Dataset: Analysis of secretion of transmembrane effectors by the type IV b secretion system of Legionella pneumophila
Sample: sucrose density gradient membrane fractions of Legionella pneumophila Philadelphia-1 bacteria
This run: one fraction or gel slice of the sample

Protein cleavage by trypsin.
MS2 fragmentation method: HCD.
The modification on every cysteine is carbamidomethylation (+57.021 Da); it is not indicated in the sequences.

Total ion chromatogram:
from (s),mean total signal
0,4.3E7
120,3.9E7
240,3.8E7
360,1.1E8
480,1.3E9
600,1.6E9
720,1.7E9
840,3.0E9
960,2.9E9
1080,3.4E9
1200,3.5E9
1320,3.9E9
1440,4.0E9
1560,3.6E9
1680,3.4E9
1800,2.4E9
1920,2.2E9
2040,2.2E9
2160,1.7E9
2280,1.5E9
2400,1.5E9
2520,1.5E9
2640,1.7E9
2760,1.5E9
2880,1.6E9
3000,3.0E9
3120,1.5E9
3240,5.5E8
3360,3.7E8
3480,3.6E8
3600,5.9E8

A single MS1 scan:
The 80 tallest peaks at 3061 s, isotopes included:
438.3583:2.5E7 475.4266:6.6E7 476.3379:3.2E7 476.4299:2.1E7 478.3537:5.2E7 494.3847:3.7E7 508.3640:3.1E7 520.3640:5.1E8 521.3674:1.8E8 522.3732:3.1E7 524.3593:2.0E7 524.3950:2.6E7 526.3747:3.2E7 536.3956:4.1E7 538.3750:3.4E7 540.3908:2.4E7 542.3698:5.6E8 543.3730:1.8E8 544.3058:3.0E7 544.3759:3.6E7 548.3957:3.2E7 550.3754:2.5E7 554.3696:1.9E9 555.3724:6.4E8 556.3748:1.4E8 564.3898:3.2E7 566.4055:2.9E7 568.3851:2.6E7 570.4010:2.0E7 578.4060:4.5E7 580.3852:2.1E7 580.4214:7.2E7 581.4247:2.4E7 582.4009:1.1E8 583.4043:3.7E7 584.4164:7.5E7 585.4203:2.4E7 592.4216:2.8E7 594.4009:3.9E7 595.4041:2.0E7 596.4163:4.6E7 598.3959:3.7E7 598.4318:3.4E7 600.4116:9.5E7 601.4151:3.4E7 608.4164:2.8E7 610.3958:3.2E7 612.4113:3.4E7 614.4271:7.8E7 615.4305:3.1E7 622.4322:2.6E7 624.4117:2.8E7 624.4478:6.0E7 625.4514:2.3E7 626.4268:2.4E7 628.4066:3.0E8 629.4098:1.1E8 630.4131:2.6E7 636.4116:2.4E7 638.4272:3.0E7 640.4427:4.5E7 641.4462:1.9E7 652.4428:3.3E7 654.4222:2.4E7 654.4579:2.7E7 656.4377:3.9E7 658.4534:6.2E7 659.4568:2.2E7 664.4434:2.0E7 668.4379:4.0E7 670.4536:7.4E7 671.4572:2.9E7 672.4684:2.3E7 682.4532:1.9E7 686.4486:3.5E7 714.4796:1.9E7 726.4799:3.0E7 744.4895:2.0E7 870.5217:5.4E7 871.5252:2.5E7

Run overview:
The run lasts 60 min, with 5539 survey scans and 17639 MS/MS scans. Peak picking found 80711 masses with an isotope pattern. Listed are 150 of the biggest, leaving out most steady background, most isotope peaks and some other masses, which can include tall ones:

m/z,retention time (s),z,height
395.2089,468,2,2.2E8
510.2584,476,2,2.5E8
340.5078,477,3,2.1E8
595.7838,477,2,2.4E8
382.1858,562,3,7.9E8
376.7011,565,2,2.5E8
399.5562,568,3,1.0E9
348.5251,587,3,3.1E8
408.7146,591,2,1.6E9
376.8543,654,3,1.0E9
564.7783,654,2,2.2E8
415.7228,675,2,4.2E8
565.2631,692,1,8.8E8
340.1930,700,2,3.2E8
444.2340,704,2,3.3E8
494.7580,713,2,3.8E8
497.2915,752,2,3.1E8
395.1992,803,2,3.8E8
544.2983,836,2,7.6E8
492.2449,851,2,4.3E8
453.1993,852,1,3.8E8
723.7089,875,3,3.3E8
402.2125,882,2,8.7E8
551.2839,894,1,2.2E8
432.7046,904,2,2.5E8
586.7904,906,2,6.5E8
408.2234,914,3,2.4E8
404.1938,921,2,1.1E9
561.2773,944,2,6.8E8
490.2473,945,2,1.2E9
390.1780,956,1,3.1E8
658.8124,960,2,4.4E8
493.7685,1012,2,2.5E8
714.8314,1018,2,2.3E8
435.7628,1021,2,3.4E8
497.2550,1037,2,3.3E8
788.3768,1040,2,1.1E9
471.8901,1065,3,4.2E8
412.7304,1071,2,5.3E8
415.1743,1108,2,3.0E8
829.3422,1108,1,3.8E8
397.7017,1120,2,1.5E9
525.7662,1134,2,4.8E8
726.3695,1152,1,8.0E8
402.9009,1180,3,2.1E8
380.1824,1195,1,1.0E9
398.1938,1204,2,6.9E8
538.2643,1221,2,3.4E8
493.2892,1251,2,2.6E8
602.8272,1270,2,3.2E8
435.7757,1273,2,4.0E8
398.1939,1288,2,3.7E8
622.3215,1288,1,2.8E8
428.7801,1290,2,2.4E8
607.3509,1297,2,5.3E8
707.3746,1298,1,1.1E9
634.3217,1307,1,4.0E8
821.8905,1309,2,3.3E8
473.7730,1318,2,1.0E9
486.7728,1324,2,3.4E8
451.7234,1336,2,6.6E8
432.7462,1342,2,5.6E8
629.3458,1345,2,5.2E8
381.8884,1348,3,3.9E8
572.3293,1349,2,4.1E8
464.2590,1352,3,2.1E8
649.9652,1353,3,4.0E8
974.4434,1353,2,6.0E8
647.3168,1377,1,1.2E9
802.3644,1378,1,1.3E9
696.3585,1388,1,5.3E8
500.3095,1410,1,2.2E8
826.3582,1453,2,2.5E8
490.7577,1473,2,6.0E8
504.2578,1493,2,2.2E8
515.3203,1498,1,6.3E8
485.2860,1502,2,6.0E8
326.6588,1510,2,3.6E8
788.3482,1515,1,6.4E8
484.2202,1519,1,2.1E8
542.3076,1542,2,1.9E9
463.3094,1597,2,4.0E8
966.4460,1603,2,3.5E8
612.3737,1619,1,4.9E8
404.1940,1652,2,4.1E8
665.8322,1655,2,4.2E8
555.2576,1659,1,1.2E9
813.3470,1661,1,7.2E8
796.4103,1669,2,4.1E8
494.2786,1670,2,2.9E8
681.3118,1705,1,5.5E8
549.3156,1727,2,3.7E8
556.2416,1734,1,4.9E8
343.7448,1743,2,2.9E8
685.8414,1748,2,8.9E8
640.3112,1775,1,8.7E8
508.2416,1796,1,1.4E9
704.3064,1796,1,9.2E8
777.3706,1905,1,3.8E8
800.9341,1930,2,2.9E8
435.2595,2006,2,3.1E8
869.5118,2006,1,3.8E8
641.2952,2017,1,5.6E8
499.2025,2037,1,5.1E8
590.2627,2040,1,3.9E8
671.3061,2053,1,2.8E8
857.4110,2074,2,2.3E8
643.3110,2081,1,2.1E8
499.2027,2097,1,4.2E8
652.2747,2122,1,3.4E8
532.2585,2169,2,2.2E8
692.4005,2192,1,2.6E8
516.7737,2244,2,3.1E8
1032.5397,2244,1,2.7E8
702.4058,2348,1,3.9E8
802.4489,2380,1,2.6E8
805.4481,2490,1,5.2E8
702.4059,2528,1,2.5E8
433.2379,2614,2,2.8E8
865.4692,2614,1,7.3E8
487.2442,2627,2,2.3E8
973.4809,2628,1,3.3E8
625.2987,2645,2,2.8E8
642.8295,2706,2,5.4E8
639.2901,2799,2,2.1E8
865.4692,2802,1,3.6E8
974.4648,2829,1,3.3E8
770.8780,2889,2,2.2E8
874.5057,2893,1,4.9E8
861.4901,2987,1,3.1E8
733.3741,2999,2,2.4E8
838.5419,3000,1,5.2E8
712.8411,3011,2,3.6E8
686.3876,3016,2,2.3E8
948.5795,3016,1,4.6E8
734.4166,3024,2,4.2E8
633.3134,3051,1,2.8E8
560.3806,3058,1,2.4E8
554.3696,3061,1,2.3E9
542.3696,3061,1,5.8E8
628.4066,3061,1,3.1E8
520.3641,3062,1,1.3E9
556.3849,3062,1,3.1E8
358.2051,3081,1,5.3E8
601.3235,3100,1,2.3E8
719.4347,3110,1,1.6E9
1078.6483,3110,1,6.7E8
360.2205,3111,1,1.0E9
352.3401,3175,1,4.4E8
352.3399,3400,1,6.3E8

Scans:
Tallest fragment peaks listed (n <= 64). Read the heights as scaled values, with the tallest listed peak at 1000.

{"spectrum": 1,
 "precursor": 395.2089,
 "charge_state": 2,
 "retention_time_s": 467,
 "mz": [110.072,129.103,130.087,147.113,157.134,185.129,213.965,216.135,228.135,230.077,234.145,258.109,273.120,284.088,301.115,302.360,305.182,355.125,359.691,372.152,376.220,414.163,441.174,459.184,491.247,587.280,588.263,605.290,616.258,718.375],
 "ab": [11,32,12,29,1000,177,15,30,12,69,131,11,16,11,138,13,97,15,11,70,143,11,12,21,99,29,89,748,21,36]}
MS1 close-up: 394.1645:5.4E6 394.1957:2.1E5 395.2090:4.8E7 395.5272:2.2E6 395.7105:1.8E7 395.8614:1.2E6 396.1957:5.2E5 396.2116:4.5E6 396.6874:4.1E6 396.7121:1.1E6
Rank 1: AINDAASK
Match confidence: very high
What each peak is: 147.113 y1, 234.145 y2, 305.182 y3, 376.220 y4, 491.247 y5, 605.290 y6, 718.375 y7, 359.691 y7^2, 185.129 b2, 129.103 y1-H2O, 130.087 y1-NH3, 216.135 y2-H2O, 587.280 y6-H2O, 588.263 y6-NH3, 157.134 a2, 228.135 int IN, 230.077 int ND, 258.109 int DAA, 301.115 int NDA, 372.152 int NDAA

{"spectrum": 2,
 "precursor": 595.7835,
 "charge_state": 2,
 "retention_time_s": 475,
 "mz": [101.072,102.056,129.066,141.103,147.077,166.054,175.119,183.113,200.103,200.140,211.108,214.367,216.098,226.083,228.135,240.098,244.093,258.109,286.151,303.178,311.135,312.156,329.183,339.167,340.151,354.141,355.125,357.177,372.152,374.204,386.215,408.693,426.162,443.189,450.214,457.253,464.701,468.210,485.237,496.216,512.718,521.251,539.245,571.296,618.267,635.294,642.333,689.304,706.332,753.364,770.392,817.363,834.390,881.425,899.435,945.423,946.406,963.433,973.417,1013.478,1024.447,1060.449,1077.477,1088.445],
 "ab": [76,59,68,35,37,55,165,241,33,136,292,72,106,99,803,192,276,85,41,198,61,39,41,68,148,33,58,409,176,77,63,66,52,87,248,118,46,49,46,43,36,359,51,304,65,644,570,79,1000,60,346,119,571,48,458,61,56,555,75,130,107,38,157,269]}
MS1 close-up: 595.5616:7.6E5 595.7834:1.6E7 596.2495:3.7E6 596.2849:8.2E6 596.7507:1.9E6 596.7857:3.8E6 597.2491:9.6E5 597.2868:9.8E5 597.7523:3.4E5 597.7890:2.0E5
Rank 1: INEQANAM[Oxidation]QR
Match confidence: very high
What each peak is: 175.119 y1, 303.178 y2, 450.214 y3, 521.251 y4, 635.294 y5, 706.332 y6, 834.390 y7, 963.433 y8, 1077.477 y9, 539.245 y9^2, 228.135 b2, 357.177 b3, 485.237 b4, 286.151 y2-NH3, 386.215 y3-CH4SO, 457.253 y4-CH4SO, 571.296 y5-CH4SO, 618.267 y5-NH3, 642.333 y6-CH4SO, 689.304 y6-NH3, 770.392 y7-CH4SO, 817.363 y7-NH3, 899.435 y8-CH4SO, 945.423 y8-H2O, 946.406 y8-NH3, 1013.478 y9-CH4SO, 1060.449 y9-NH3, 211.108 b2-NH3, 339.167 b3-H2O, 340.151 b3-NH3, 468.210 b4-NH3, 200.140 a2, 329.183 a3, 200.103 int QA, 216.098 int NE-CO, 226.083 int NE-H2O, 240.098 int EQ-H2O, 244.093 int NE, 258.109 int EQ, 354.141 int NEQ-H2O, 372.152 int NEQ, 443.189 int NEQA, 101.072 imm. Q, 102.056 imm. E

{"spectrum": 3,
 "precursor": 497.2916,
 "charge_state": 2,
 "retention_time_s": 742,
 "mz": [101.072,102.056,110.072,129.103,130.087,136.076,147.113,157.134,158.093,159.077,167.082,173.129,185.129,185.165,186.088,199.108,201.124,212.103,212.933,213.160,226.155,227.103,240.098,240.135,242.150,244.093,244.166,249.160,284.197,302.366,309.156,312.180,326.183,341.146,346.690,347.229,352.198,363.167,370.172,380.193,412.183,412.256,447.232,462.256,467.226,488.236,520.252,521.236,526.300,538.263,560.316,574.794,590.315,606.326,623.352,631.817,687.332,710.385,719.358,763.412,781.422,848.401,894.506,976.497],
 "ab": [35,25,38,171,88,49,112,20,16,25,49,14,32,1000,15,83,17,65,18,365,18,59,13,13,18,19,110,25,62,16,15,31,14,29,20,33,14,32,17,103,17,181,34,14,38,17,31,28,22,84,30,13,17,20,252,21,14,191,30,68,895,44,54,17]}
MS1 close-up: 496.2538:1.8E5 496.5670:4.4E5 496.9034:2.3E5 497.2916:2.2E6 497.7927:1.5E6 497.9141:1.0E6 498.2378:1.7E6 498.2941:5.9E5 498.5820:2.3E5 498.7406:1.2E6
Rank 1: VIASPNPAPK
Match confidence: very high
What each peak is: 147.113 y1, 244.166 y2, 412.256 y4, 526.300 y5, 623.352 y6, 312.180 y6^2, 710.385 y7, 781.422 y8, 894.506 y9, 213.160 b2, 284.197 b3, 129.103 y1-H2O, 130.087 y1-NH3, 226.155 y2-H2O, 606.326 y6-NH3, 346.690 y7-H2O^2, 763.412 y8-H2O, 185.165 a2, 157.134 int IA-CO, 159.077 int AS, 185.129 int IA, 212.103 int PN, 309.156 int PNP, 370.172 int ASPN, 380.193 int PNPA

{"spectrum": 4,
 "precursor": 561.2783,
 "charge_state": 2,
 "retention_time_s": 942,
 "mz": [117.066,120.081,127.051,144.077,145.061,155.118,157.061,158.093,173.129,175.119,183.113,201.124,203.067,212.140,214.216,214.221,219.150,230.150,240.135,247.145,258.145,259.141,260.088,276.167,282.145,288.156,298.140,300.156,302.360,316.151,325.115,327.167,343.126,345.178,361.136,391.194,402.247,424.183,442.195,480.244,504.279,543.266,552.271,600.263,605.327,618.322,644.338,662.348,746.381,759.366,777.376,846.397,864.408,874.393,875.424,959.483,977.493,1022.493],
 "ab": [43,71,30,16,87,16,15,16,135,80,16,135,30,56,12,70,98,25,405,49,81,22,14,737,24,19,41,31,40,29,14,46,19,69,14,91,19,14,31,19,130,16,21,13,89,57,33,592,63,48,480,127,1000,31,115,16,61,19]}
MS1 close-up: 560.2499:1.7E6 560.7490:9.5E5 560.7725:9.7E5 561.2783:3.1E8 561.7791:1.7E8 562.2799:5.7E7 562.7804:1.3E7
Rank 1: GSLSDGTLDTR
Match confidence: very high
What each peak is: 175.119 y1, 276.167 y2, 391.194 y3, 504.279 y4, 605.327 y5, 662.348 y6, 777.376 y7, 864.408 y8, 977.493 y9, 145.061 b2, 258.145 b3, 345.178 b4, 158.093 y1-NH3, 259.141 y2-NH3, 644.338 y6-H2O, 759.366 y7-H2O, 959.483 y9-H2O, 480.244 y9-H2O^2, 127.051 b2-H2O, 240.135 b3-H2O, 327.167 b4-H2O, 442.195 b5-H2O, 600.263 b7-H2O, 117.066 a2, 230.150 a3, 552.271 prec-H2O^2, 173.129 int SL-CO, 183.113 int SL-H2O, 201.124 int SL, 203.067 int SD, 260.088 int SDG, 288.156 int SLS, 298.140 int LSD-H2O, 316.151 int LSD, 361.136 int SDGT

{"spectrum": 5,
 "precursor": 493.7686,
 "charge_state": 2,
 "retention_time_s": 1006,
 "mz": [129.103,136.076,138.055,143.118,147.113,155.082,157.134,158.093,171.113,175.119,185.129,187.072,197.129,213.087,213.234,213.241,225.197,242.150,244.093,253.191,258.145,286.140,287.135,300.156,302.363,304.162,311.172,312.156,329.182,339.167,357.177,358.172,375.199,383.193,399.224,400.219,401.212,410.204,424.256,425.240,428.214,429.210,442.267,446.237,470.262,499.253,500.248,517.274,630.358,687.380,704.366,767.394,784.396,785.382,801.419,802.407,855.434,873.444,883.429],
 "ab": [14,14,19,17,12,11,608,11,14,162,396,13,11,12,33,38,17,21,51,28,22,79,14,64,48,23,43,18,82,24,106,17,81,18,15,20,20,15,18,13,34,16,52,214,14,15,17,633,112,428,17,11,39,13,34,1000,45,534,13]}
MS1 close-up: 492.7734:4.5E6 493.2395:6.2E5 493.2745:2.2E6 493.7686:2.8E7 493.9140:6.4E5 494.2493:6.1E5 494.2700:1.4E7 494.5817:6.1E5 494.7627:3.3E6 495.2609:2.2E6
Rank 1: IADGLAAAER
Match confidence: very high
What each peak is: 175.119 y1, 304.162 y2, 375.199 y3, 446.237 y4, 517.274 y5, 630.358 y6, 687.380 y7, 802.407 y8, 873.444 y9, 185.129 b2, 300.156 b3, 357.177 b4, 470.262 b5, 158.093 y1-NH3, 287.135 y2-NH3, 358.172 y3-NH3, 429.210 y4-NH3, 500.248 y5-NH3, 784.396 y8-H2O, 785.382 y8-NH3, 855.434 y9-H2O, 339.167 b4-H2O, 157.134 a2, 329.182 a4, 442.267 a5, 143.118 int GL-CO, 171.113 int GL, 187.072 int AD, 242.150 int GLA, 244.093 int ADG, 286.140 int DGL

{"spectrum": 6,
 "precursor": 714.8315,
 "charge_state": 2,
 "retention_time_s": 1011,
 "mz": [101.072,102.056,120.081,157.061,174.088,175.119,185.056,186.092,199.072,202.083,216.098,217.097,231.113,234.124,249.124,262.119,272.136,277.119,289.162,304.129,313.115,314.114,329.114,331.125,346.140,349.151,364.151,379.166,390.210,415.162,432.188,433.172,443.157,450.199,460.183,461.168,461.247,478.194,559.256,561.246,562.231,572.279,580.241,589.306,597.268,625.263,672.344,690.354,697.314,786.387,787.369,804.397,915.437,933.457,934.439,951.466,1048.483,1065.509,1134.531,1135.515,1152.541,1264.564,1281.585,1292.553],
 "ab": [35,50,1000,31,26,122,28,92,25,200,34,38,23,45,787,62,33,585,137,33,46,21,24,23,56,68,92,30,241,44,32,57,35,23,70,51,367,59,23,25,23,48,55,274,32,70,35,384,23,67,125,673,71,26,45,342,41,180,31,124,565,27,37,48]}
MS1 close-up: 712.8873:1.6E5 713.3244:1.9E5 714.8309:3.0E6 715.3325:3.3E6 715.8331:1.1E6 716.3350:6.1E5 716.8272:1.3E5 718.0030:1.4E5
Rank 1: FESNFNTQATNR
Match confidence: very high
What each peak is: 175.119 y1, 289.162 y2, 390.210 y3, 461.247 y4, 589.306 y5, 690.354 y6, 804.397 y7, 951.466 y8, 1065.509 y9, 1152.541 y10, 1281.585 y11, 277.119 b2, 364.151 b3, 478.194 b4, 625.263 b5, 272.136 y2-NH3, 572.279 y5-NH3, 672.344 y6-H2O, 786.387 y7-H2O, 787.369 y7-NH3, 933.457 y8-H2O, 934.439 y8-NH3, 1048.483 y9-NH3, 1134.531 y10-H2O, 1135.515 y10-NH3, 1264.564 y11-NH3, 346.140 b3-H2O, 460.183 b4-H2O, 461.168 b4-NH3, 249.124 a2, 450.199 a4, 597.268 a5, 174.088 int SN-CO, 202.083 int SN, 216.098 int NT, 234.124 int NF-CO, 262.119 int NF, 313.115 int ESN-H2O, 331.125 int ESN, 349.151 int SNF, 101.072 imm. Q, 102.056 imm. E, 120.081 imm. F

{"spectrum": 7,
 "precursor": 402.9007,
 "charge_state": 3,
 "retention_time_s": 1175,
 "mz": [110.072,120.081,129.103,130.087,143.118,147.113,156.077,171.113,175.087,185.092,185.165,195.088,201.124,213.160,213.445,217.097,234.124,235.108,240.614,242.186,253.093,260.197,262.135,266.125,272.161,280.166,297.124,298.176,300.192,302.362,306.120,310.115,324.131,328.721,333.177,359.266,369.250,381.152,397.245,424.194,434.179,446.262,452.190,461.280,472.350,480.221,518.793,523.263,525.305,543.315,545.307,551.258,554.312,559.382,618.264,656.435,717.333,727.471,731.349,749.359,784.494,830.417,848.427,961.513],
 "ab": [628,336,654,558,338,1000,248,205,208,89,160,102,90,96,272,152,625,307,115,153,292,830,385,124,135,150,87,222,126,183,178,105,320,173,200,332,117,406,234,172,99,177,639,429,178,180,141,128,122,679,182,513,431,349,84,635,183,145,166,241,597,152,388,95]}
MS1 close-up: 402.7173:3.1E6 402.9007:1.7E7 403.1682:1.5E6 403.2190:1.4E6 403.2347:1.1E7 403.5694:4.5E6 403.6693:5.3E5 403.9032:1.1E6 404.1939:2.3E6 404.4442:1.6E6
Rank 1: VADHGAPSLVLK
Match confidence: very high
What each peak is: 147.113 y1, 260.197 y2, 359.266 y3, 472.350 y4, 559.382 y5, 656.435 y6, 328.721 y6^2, 727.471 y7, 784.494 y8, 461.280 y9^2, 518.793 y10^2, 554.312 y11^2, 171.113 b2, 480.221 b5, 240.614 b5^2, 551.258 b6, 848.427 b9, 129.103 y1-H2O, 130.087 y1-NH3, 242.186 y2-H2O, 545.307 y11-H2O^2, 717.333 b8-H2O, 830.417 b9-H2O, 143.118 a2, 523.263 a6, 185.092 int PS, 185.165 int LV-CO, 195.088 int HG, 201.124 int SL, 213.160 int LV, 253.093 int DH, 266.125 int HGA, 280.166 int PSL-H2O, 298.176 int PSL, 300.192 int SLV, 310.115 int DHG, 324.131 int ADH, 381.152 int ADHG, 397.245 int PSLV, 110.072 imm. H

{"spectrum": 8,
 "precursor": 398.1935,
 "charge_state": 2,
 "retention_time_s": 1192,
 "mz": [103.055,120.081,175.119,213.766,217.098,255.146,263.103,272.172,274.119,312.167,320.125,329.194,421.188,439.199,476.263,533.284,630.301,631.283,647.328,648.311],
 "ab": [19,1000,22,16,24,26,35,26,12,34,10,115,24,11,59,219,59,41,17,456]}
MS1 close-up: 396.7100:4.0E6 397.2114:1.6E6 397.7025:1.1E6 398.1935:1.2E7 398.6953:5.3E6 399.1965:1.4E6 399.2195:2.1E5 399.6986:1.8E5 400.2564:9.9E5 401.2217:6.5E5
Rank 1: FN[Deamidated]GFGPR
Match confidence: very high
What each peak is: 175.119 y1, 272.172 y2, 329.194 y3, 476.263 y4, 533.284 y5, 648.311 y6, 263.103 b2, 320.125 b3, 255.146 y2-NH3, 312.167 y3-NH3, 631.283 y6-NH3, 120.081 imm. F

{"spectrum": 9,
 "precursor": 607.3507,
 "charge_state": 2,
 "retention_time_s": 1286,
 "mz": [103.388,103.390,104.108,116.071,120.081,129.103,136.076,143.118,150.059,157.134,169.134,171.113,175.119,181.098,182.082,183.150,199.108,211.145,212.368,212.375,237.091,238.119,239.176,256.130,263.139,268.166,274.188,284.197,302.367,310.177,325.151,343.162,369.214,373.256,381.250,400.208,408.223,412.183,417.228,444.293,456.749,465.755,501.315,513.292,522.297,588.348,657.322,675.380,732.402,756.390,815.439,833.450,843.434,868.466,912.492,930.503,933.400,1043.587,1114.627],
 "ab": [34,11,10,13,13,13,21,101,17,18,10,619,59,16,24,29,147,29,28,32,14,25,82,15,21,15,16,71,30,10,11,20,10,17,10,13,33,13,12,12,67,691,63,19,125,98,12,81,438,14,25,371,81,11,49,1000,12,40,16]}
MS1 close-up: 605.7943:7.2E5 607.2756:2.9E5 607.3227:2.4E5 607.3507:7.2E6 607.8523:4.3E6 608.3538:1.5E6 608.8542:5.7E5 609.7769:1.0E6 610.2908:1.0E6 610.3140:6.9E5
Rank 1: VALPTGSSGAVVR
Match confidence: very high
What each peak is: 175.119 y1, 274.188 y2, 373.256 y3, 444.293 y4, 501.315 y5, 588.348 y6, 675.380 y7, 732.402 y8, 833.450 y9, 417.228 y9^2, 930.503 y10, 465.755 y10^2, 1043.587 y11, 522.297 y11^2, 1114.627 y12, 171.113 b2, 284.197 b3, 381.250 b4, 815.439 y9-H2O, 408.223 y9-H2O^2, 912.492 y10-H2O, 456.749 y10-H2O^2, 513.292 y11-H2O^2, 143.118 a2, 181.098 int PT-H2O, 183.150 int LP-CO, 199.108 int PT, 211.145 int LP, 238.119 int PTG-H2O, 256.130 int PTG, 343.162 int PTGS, 369.214 int LPTG

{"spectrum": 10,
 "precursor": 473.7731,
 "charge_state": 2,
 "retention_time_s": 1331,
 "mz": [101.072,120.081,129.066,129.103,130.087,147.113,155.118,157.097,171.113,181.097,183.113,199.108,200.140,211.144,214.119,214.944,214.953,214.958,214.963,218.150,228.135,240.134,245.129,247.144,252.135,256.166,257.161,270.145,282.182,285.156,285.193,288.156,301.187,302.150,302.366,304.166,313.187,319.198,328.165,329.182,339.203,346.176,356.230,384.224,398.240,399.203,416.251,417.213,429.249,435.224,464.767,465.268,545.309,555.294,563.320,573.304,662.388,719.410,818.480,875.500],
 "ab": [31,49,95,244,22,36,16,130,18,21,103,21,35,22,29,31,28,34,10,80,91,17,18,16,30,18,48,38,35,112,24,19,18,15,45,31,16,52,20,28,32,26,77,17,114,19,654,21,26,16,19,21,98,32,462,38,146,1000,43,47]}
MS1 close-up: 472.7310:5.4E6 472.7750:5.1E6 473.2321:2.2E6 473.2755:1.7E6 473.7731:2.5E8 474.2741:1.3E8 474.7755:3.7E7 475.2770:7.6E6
Rank 1: AGVGVFPTAK
Match confidence: very high
What each peak is: 147.113 y1, 218.150 y2, 319.198 y3, 416.251 y4, 563.320 y5, 662.388 y6, 719.410 y7, 818.480 y8, 875.500 y9, 129.066 b2, 228.135 b3, 285.156 b4, 384.224 b5, 129.103 y1-H2O, 130.087 y1-NH3, 301.187 y3-H2O, 398.240 y4-H2O, 545.309 y5-H2O, 429.249 y9-H2O^2, 101.072 a2, 200.140 a3, 257.161 a4, 356.230 a5, 464.767 prec-H2O^2, 157.097 int GV, 171.113 int PT-CO, 181.097 int PT-H2O, 199.108 int PT, 214.119 int GVG, 245.129 int FP, 247.144 int VF, 252.135 int PTA-H2O, 256.166 int VGV, 270.145 int PTA, 304.166 int GVF, 313.187 int GVGV, 328.165 int FPT-H2O, 346.176 int FPT, 417.213 int FPTA, 120.081 imm. F, 465.268 prec-H2O^2 iso1

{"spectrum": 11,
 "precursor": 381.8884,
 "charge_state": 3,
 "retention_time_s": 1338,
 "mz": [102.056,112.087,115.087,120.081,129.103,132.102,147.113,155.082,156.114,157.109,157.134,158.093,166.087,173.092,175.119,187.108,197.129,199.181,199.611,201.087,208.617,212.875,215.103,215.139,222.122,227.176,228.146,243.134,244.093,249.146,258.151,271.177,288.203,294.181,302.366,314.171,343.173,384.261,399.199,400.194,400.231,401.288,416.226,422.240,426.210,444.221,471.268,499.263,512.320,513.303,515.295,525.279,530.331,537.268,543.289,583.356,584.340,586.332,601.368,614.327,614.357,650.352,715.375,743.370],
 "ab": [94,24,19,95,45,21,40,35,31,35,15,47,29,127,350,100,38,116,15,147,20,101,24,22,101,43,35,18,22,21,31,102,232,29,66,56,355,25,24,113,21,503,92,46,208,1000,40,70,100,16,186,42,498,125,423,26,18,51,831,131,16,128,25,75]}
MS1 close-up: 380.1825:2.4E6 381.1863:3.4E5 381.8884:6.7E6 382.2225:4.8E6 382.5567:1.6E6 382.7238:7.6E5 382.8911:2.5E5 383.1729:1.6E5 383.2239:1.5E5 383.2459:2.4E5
Rank 1: RADTVAEILR
Match confidence: very high
What each peak is: 175.119 y1, 288.203 y2, 401.288 y3, 530.331 y4, 601.368 y5, 228.146 b2, 343.173 b3, 444.221 b4, 543.289 b5, 614.327 b6, 743.370 b7, 157.109 y1-H2O, 158.093 y1-NH3, 271.177 y2-NH3, 384.261 y3-NH3, 512.320 y4-H2O, 513.303 y4-NH3, 583.356 y5-H2O, 584.340 y5-NH3, 426.210 b4-H2O, 525.279 b5-H2O, 416.226 a4, 515.295 a5, 586.332 a6, 715.375 a7, 173.092 int AE-CO, 199.181 int IL-CO, 201.087 int AE, 215.139 int EI-CO, 227.176 int IL, 243.134 int EI, 314.171 int AEI, 102.056 imm. E, 112.087 imm. R-NH3

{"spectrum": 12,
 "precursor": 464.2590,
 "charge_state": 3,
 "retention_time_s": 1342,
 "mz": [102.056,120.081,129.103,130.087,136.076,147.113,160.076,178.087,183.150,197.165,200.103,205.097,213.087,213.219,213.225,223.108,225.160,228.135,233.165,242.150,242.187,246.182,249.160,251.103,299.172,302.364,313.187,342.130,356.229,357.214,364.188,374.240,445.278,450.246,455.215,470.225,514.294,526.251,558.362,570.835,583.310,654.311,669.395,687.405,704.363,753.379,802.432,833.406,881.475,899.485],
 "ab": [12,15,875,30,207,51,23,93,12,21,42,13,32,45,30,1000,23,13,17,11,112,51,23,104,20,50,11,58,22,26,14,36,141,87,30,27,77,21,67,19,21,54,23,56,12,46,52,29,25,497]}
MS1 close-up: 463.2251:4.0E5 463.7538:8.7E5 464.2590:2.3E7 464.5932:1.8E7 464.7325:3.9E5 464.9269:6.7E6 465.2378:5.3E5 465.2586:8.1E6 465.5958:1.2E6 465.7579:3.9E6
Rank 1: SYLKPDELAQVK
Match confidence: very high
What each peak is: 147.113 y1, 246.182 y2, 374.240 y3, 445.278 y4, 558.362 y5, 687.405 y6, 802.432 y7, 899.485 y8, 450.246 y8^2, 514.294 y9^2, 570.835 y10^2, 251.103 b2, 364.188 b3, 704.363 b6, 833.406 b7, 129.103 y1-H2O, 130.087 y1-NH3, 356.229 y3-H2O, 357.214 y3-NH3, 669.395 y6-H2O, 881.475 y8-H2O, 223.108 a2, 200.103 int AQ, 213.087 int PD, 228.135 int QV, 242.187 int LK, 299.172 int AQV, 313.187 int LAQ, 342.130 int PDE, 455.215 int PDEL, 470.225 int KPDE, 526.251 int PDELA, 654.311 int PDELAQ, 102.056 imm. E, 136.076 imm. Y

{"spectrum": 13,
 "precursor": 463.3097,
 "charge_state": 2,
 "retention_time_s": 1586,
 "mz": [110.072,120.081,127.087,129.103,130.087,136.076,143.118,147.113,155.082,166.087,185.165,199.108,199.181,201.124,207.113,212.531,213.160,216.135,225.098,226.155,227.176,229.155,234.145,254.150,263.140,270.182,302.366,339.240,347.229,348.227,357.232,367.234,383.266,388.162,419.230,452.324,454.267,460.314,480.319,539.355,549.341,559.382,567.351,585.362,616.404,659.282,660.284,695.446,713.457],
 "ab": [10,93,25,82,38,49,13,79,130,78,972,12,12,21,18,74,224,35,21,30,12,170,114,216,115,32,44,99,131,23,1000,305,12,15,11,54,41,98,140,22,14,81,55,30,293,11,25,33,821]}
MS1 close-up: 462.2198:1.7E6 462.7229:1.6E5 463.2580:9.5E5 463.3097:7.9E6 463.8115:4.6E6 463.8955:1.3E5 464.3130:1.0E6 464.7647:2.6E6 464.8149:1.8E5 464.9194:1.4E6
Rank 1: VIPGVIISK
Match confidence: very high
What each peak is: 147.113 y1, 234.145 y2, 347.229 y3, 460.314 y4, 559.382 y5, 616.404 y6, 713.457 y7, 357.232 y7^2, 213.160 b2, 367.234 b4, 129.103 y1-H2O, 130.087 y1-NH3, 216.135 y2-H2O, 695.446 y7-H2O, 348.227 y7-H2O^2, 185.165 a2, 339.240 a4, 127.087 int PG-CO, 155.082 int PG, 199.181 int II-CO, 201.124 int IS, 227.176 int II, 254.150 int PGV, 270.182 int GVI, 383.266 int GVII, 480.319 int PGVII, 567.351 int PGVIIS

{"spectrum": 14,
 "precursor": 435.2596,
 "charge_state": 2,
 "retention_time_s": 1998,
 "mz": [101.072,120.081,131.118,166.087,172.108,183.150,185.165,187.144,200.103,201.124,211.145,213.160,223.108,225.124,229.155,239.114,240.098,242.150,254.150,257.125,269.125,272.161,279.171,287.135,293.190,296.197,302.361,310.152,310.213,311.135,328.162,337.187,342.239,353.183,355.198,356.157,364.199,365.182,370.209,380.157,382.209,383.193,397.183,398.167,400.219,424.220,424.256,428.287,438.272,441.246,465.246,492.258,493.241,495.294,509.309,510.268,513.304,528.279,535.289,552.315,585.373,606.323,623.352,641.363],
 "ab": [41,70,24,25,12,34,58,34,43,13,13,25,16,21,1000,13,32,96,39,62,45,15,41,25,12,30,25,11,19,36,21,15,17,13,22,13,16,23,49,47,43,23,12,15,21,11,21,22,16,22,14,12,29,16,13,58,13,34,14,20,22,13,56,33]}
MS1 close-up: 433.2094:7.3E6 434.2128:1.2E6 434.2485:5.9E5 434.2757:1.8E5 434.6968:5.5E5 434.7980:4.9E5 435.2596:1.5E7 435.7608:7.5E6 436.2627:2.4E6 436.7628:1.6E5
Rank 1: LQQASLPL
Match confidence: high
What each peak is: 229.155 y2, 342.239 y3, 242.150 b2, 370.209 b3, 441.246 b4, 528.279 b5, 641.363 b6, 211.145 y2-H2O, 225.124 b2-NH3, 353.183 b3-NH3, 424.220 b4-NH3, 510.268 b5-H2O, 623.352 b6-H2O, 172.108 int QA-CO, 200.103 int QA, 201.124 int SL, 254.150 int ASL-H2O, 257.125 int QQ, 269.125 int QAS-H2O, 272.161 int ASL, 287.135 int QAS, 328.162 int QQA, 400.219 int QASL, 101.072 imm. Q

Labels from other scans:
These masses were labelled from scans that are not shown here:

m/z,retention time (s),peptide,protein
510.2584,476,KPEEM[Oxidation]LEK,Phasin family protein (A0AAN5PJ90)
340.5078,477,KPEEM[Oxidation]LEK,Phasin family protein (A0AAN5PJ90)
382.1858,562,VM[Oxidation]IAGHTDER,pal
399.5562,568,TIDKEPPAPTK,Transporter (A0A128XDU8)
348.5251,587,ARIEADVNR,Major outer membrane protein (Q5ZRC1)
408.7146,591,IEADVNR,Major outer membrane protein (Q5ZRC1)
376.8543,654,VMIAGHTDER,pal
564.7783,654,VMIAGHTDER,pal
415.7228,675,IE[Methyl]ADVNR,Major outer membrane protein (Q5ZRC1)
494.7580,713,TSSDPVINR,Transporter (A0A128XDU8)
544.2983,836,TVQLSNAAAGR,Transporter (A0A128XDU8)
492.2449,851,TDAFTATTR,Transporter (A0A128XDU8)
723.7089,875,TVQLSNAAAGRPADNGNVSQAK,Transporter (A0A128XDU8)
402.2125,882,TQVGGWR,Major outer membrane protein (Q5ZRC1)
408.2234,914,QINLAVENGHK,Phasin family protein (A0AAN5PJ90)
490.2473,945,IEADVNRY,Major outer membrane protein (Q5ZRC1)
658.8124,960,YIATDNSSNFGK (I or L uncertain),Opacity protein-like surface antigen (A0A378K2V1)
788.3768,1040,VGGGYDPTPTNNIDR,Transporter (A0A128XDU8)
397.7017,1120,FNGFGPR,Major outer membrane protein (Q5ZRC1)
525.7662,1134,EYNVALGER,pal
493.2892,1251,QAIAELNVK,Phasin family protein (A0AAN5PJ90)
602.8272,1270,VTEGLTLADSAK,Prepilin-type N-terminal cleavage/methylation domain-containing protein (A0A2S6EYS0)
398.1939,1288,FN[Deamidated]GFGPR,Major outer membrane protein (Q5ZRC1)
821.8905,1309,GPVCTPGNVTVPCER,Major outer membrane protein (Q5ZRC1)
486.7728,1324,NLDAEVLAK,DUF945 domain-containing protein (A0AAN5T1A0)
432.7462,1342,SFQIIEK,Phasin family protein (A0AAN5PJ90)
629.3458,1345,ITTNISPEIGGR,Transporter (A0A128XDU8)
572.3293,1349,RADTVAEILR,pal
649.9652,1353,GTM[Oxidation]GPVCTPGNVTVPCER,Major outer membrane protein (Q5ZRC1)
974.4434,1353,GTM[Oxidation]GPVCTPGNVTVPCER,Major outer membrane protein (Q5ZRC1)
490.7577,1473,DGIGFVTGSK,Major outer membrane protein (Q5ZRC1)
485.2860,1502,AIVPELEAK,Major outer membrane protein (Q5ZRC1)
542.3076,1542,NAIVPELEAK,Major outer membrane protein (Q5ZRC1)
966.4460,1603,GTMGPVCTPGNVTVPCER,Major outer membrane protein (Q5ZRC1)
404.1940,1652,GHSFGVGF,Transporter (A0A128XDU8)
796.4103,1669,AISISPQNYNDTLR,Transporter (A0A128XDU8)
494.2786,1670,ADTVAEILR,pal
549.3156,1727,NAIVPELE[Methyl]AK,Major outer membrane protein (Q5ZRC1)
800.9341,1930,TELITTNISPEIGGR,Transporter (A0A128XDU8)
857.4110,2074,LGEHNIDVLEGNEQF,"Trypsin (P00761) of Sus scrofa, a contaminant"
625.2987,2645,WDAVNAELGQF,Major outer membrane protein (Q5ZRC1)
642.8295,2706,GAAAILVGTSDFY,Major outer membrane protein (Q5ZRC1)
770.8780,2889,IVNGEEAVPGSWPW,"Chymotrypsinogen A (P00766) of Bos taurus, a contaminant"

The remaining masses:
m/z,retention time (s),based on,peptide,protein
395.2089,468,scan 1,AINDAASK,sucB
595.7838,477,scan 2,INEQANAM[Oxidation]QR,DUF945 domain-containing protein (A0AAN5T1A0)
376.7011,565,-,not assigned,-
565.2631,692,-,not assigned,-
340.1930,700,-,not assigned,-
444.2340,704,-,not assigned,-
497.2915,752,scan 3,VIASPNPAPK,Cytochrome c type biogenesis protein CycH (A0A128KZU2)
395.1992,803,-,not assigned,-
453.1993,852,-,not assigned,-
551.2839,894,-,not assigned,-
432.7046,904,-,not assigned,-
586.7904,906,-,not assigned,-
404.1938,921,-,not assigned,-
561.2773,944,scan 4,GSLSDGTLDTR,Lpg1974 family pore-forming outer membrane protein (A0AAP3HGA8)
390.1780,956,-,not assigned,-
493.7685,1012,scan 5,IADGLAAAER,atpF
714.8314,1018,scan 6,FESNFNTQATNR,"LYZ of Gallus gallus, a contaminant"
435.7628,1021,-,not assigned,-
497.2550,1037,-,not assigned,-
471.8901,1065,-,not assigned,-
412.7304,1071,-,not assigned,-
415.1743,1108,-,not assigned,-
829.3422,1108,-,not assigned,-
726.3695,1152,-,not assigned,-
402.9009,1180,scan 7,VADHGAPSLVLK,bamB
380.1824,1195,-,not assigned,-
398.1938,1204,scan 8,FN[Deamidated]GFGPR,Major outer membrane protein (Q5ZRC1)
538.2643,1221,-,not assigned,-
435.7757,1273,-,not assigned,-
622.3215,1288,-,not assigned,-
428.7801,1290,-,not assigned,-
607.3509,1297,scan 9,VALPTGSSGAVVR,Major outer membrane protein (A0AAN5SZX1)
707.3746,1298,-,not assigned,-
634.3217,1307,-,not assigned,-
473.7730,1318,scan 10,AGVGVFPTAK,Transporter (A0A128XDU8)
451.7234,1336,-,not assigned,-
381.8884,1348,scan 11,RADTVAEILR,pal
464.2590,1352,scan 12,SYLKPDELAQVK,Phasin family protein (A0AAN5PJ90)
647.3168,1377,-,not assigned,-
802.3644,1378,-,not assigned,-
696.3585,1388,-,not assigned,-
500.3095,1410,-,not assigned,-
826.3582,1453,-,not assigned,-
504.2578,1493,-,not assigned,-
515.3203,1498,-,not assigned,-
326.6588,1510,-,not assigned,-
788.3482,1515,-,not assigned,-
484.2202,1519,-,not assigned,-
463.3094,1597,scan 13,VIPGVIISK,Uncharacterized protein (A0A0C9MJM3)
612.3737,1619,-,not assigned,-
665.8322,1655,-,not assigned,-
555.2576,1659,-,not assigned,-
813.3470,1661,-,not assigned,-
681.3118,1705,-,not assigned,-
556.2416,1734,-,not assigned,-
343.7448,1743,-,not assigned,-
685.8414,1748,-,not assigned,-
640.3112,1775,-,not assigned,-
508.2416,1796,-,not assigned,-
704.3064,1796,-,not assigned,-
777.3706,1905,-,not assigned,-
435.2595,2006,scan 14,LQQASLPL,"Chymotrypsinogen A (P00766) of Bos taurus, a contaminant"
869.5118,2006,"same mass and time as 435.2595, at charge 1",LQQASLPL,"Chymotrypsinogen A (P00766) of Bos taurus, a contaminant"
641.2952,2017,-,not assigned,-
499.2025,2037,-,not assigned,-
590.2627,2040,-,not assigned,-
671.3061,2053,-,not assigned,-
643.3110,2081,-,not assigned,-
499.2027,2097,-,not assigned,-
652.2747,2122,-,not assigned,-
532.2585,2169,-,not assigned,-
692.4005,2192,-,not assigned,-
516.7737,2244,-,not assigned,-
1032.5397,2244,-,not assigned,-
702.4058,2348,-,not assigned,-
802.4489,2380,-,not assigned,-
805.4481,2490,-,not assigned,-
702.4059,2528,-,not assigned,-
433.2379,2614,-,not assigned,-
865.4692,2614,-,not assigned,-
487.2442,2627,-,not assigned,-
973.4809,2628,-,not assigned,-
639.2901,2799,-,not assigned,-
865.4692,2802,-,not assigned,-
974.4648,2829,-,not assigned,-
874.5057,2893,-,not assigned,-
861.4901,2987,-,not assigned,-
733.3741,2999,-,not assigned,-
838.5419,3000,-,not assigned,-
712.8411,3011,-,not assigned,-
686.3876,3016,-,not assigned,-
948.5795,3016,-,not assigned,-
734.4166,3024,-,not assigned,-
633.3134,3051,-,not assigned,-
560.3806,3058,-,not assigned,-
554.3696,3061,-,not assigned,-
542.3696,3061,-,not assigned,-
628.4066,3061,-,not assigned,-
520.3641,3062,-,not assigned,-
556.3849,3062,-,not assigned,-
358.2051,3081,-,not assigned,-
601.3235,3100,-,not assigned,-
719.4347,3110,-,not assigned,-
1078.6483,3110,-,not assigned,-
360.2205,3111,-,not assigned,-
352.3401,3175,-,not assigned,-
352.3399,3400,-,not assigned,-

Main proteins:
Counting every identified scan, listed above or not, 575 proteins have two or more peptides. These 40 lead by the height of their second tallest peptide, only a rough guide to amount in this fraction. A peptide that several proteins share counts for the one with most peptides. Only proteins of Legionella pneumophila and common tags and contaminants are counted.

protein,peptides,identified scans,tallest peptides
"Major outer membrane protein (lpg2961, Q5ZRC1)",86,287,1.9E9 1.6E9 1.5E9
"Transporter (JBJ86_07890, A0A128XDU8)",63,201,1.1E9 1.0E9 1.0E9
"Peptidoglycan-associated lipoprotein (pal, P26493)",13,42,1.0E9 4.8E8 4.1E8
"Phasin family protein (JBJ86_08120, A0AAN5PJ90)",19,58,5.6E8 2.6E8 2.4E8
"DUF945 domain-containing protein (JBJ86_08235, A0AAN5T1A0)",71,149,3.4E8 2.4E8 1.8E8
"Trypsin (P00761, Sus scrofa), a common contaminant",18,28,7.0E8 2.3E8 1.2E8
"Chymotrypsinogen A (P00766, Bos taurus), a common contaminant",19,60,3.1E8 2.2E8 1.6E8
"Lpg1974 family pore-forming outer membrane protein (O6C86_10850, A0AAP3HGA8)",29,51,6.8E8 2.1E8 1.6E8
"Dihydrolipoyllysine-residue succinyltransferase component of 2-oxoglutarate dehydrogenase complex (sucB, Q5ZY40)",28,46,2.2E8 2.1E8 1.2E8
"DotF (dotF, O54615)",22,38,2.1E8 2.0E8 1.3E8
"Uncharacterized protein (C3928_07205, A0A0C9MJM3)",11,28,4.0E8 2.0E8 1.2E8
"Major outer membrane protein (JBJ86_03440, A0AAN5SZX1)",20,29,5.3E8 1.9E8 1.5E8
"ATP synthase subunit alpha 2 (atpA2, Q5ZR99)",43,83,1.9E8 1.8E8 1.5E8
"Lysozyme C (LYZ, P00698, Gallus gallus), a common contaminant",21,33,2.3E8 1.7E8 9.7E7
"Outer membrane protein assembly factor BamB (bamB, Q5X521)",35,53,2.1E8 1.6E8 1.3E8
"ATP synthase subunit beta (atpD, Q5ZRA1)",56,117,1.8E8 1.3E8 1.2E8
"UPF0422 protein lpg2959 (lpg2959, Q5ZRC3)",28,41,1.9E8 1.2E8 6.3E7
"Tol-Pal system protein TolQ (tolQ, A0A2S6ERX1)",8,9,1.4E8 1.2E8 4.2E7
"ATP synthase subunit b (atpF, Q5ZR97)",14,22,2.5E8 1.1E8 7.4E7
"Cytochrome c type biogenesis protein CycH (JBK99_10270, A0A128KZU2)",8,21,3.1E8 1.1E8 9.2E7
"Lipoprotein (JBJ86_06510, A0AAN5Q350)",14,16,1.1E8 1.1E8 7.4E7
"IcmE protein (icmE, O53087)",64,86,1.1E8 9.3E7 7.6E7
"Outer membrane beta-barrel protein (JBK99_11505, A0A2S8CER9)",14,28,1.0E8 8.8E7 7.3E7
"ATP-dependent zinc metalloprotease FtsH (ftsH, A0AAN5T7W4)",40,57,9.1E7 8.7E7 8.1E7
"Outer membrane protein assembly factor BamA (bamA, Q5ZY66)",37,50,8.8E7 8.7E7 6.5E7
"Succinate dehydrogenase iron-sulfur subunit (JBJ86_08280, A0AAN5PJA6)",25,42,1.2E8 8.6E7 7.9E7
"Protein HflC (hflC, A0A2S6FBK2)",27,41,1.1E8 8.2E7 6.5E7
"Cytochrome bd-I ubiquinol oxidase subunit CydA (JBJ86_12405, A0AAN5PJI9)",20,24,2.1E8 8.0E7 4.8E7
"Sec translocon accessory complex subunit YajC (yajC, A0A129BXR8)",5,10,1.3E8 8.0E7 5.2E7
"Uncharacterized protein (JBJ86_15540, A0AAN5T2N2)",19,29,1.1E8 7.9E7 4.7E7
"Opacity protein-like surface antigen (JBJ86_09400, A0A378K2V1)",13,16,4.4E8 7.7E7 5.3E7
"Chaperonin GroEL (groEL, Q5ZXP3)",31,55,8.6E7 7.6E7 6.1E7
"Thioesterase domain-containing protein (O6C86_03805, A0AAN2UY02)",23,39,1.3E8 7.5E7 3.6E7
"Fe-S protein (JBJ86_12340, A0AAN5PL69)",9,11,1.0E8 7.2E7 3.2E7
"Small ribosomal subunit protein uS2 (rpsB, Q5ZUS8)",22,35,7.9E7 7.1E7 6.0E7
"DotD (dotD, O52183)",16,29,1.5E8 7.1E7 6.2E7
"Large ribosomal subunit protein uL6 (rplF, Q5ZYM8)",14,26,9.6E7 7.1E7 5.1E7
"Porin family protein (JBJ86_13455, A0AAN5T1Q9)",14,20,7.5E7 7.0E7 4.5E7
"Enhanced entry protein EnhA (C3928_04245, A0A0C9NYS4)",19,28,8.1E7 6.9E7 6.3E7
"Efflux RND transporter periplasmic adaptor subunit (JBK99_12765, A0AAN5PQV9)",18,24,1.0E8 6.9E7 4.8E7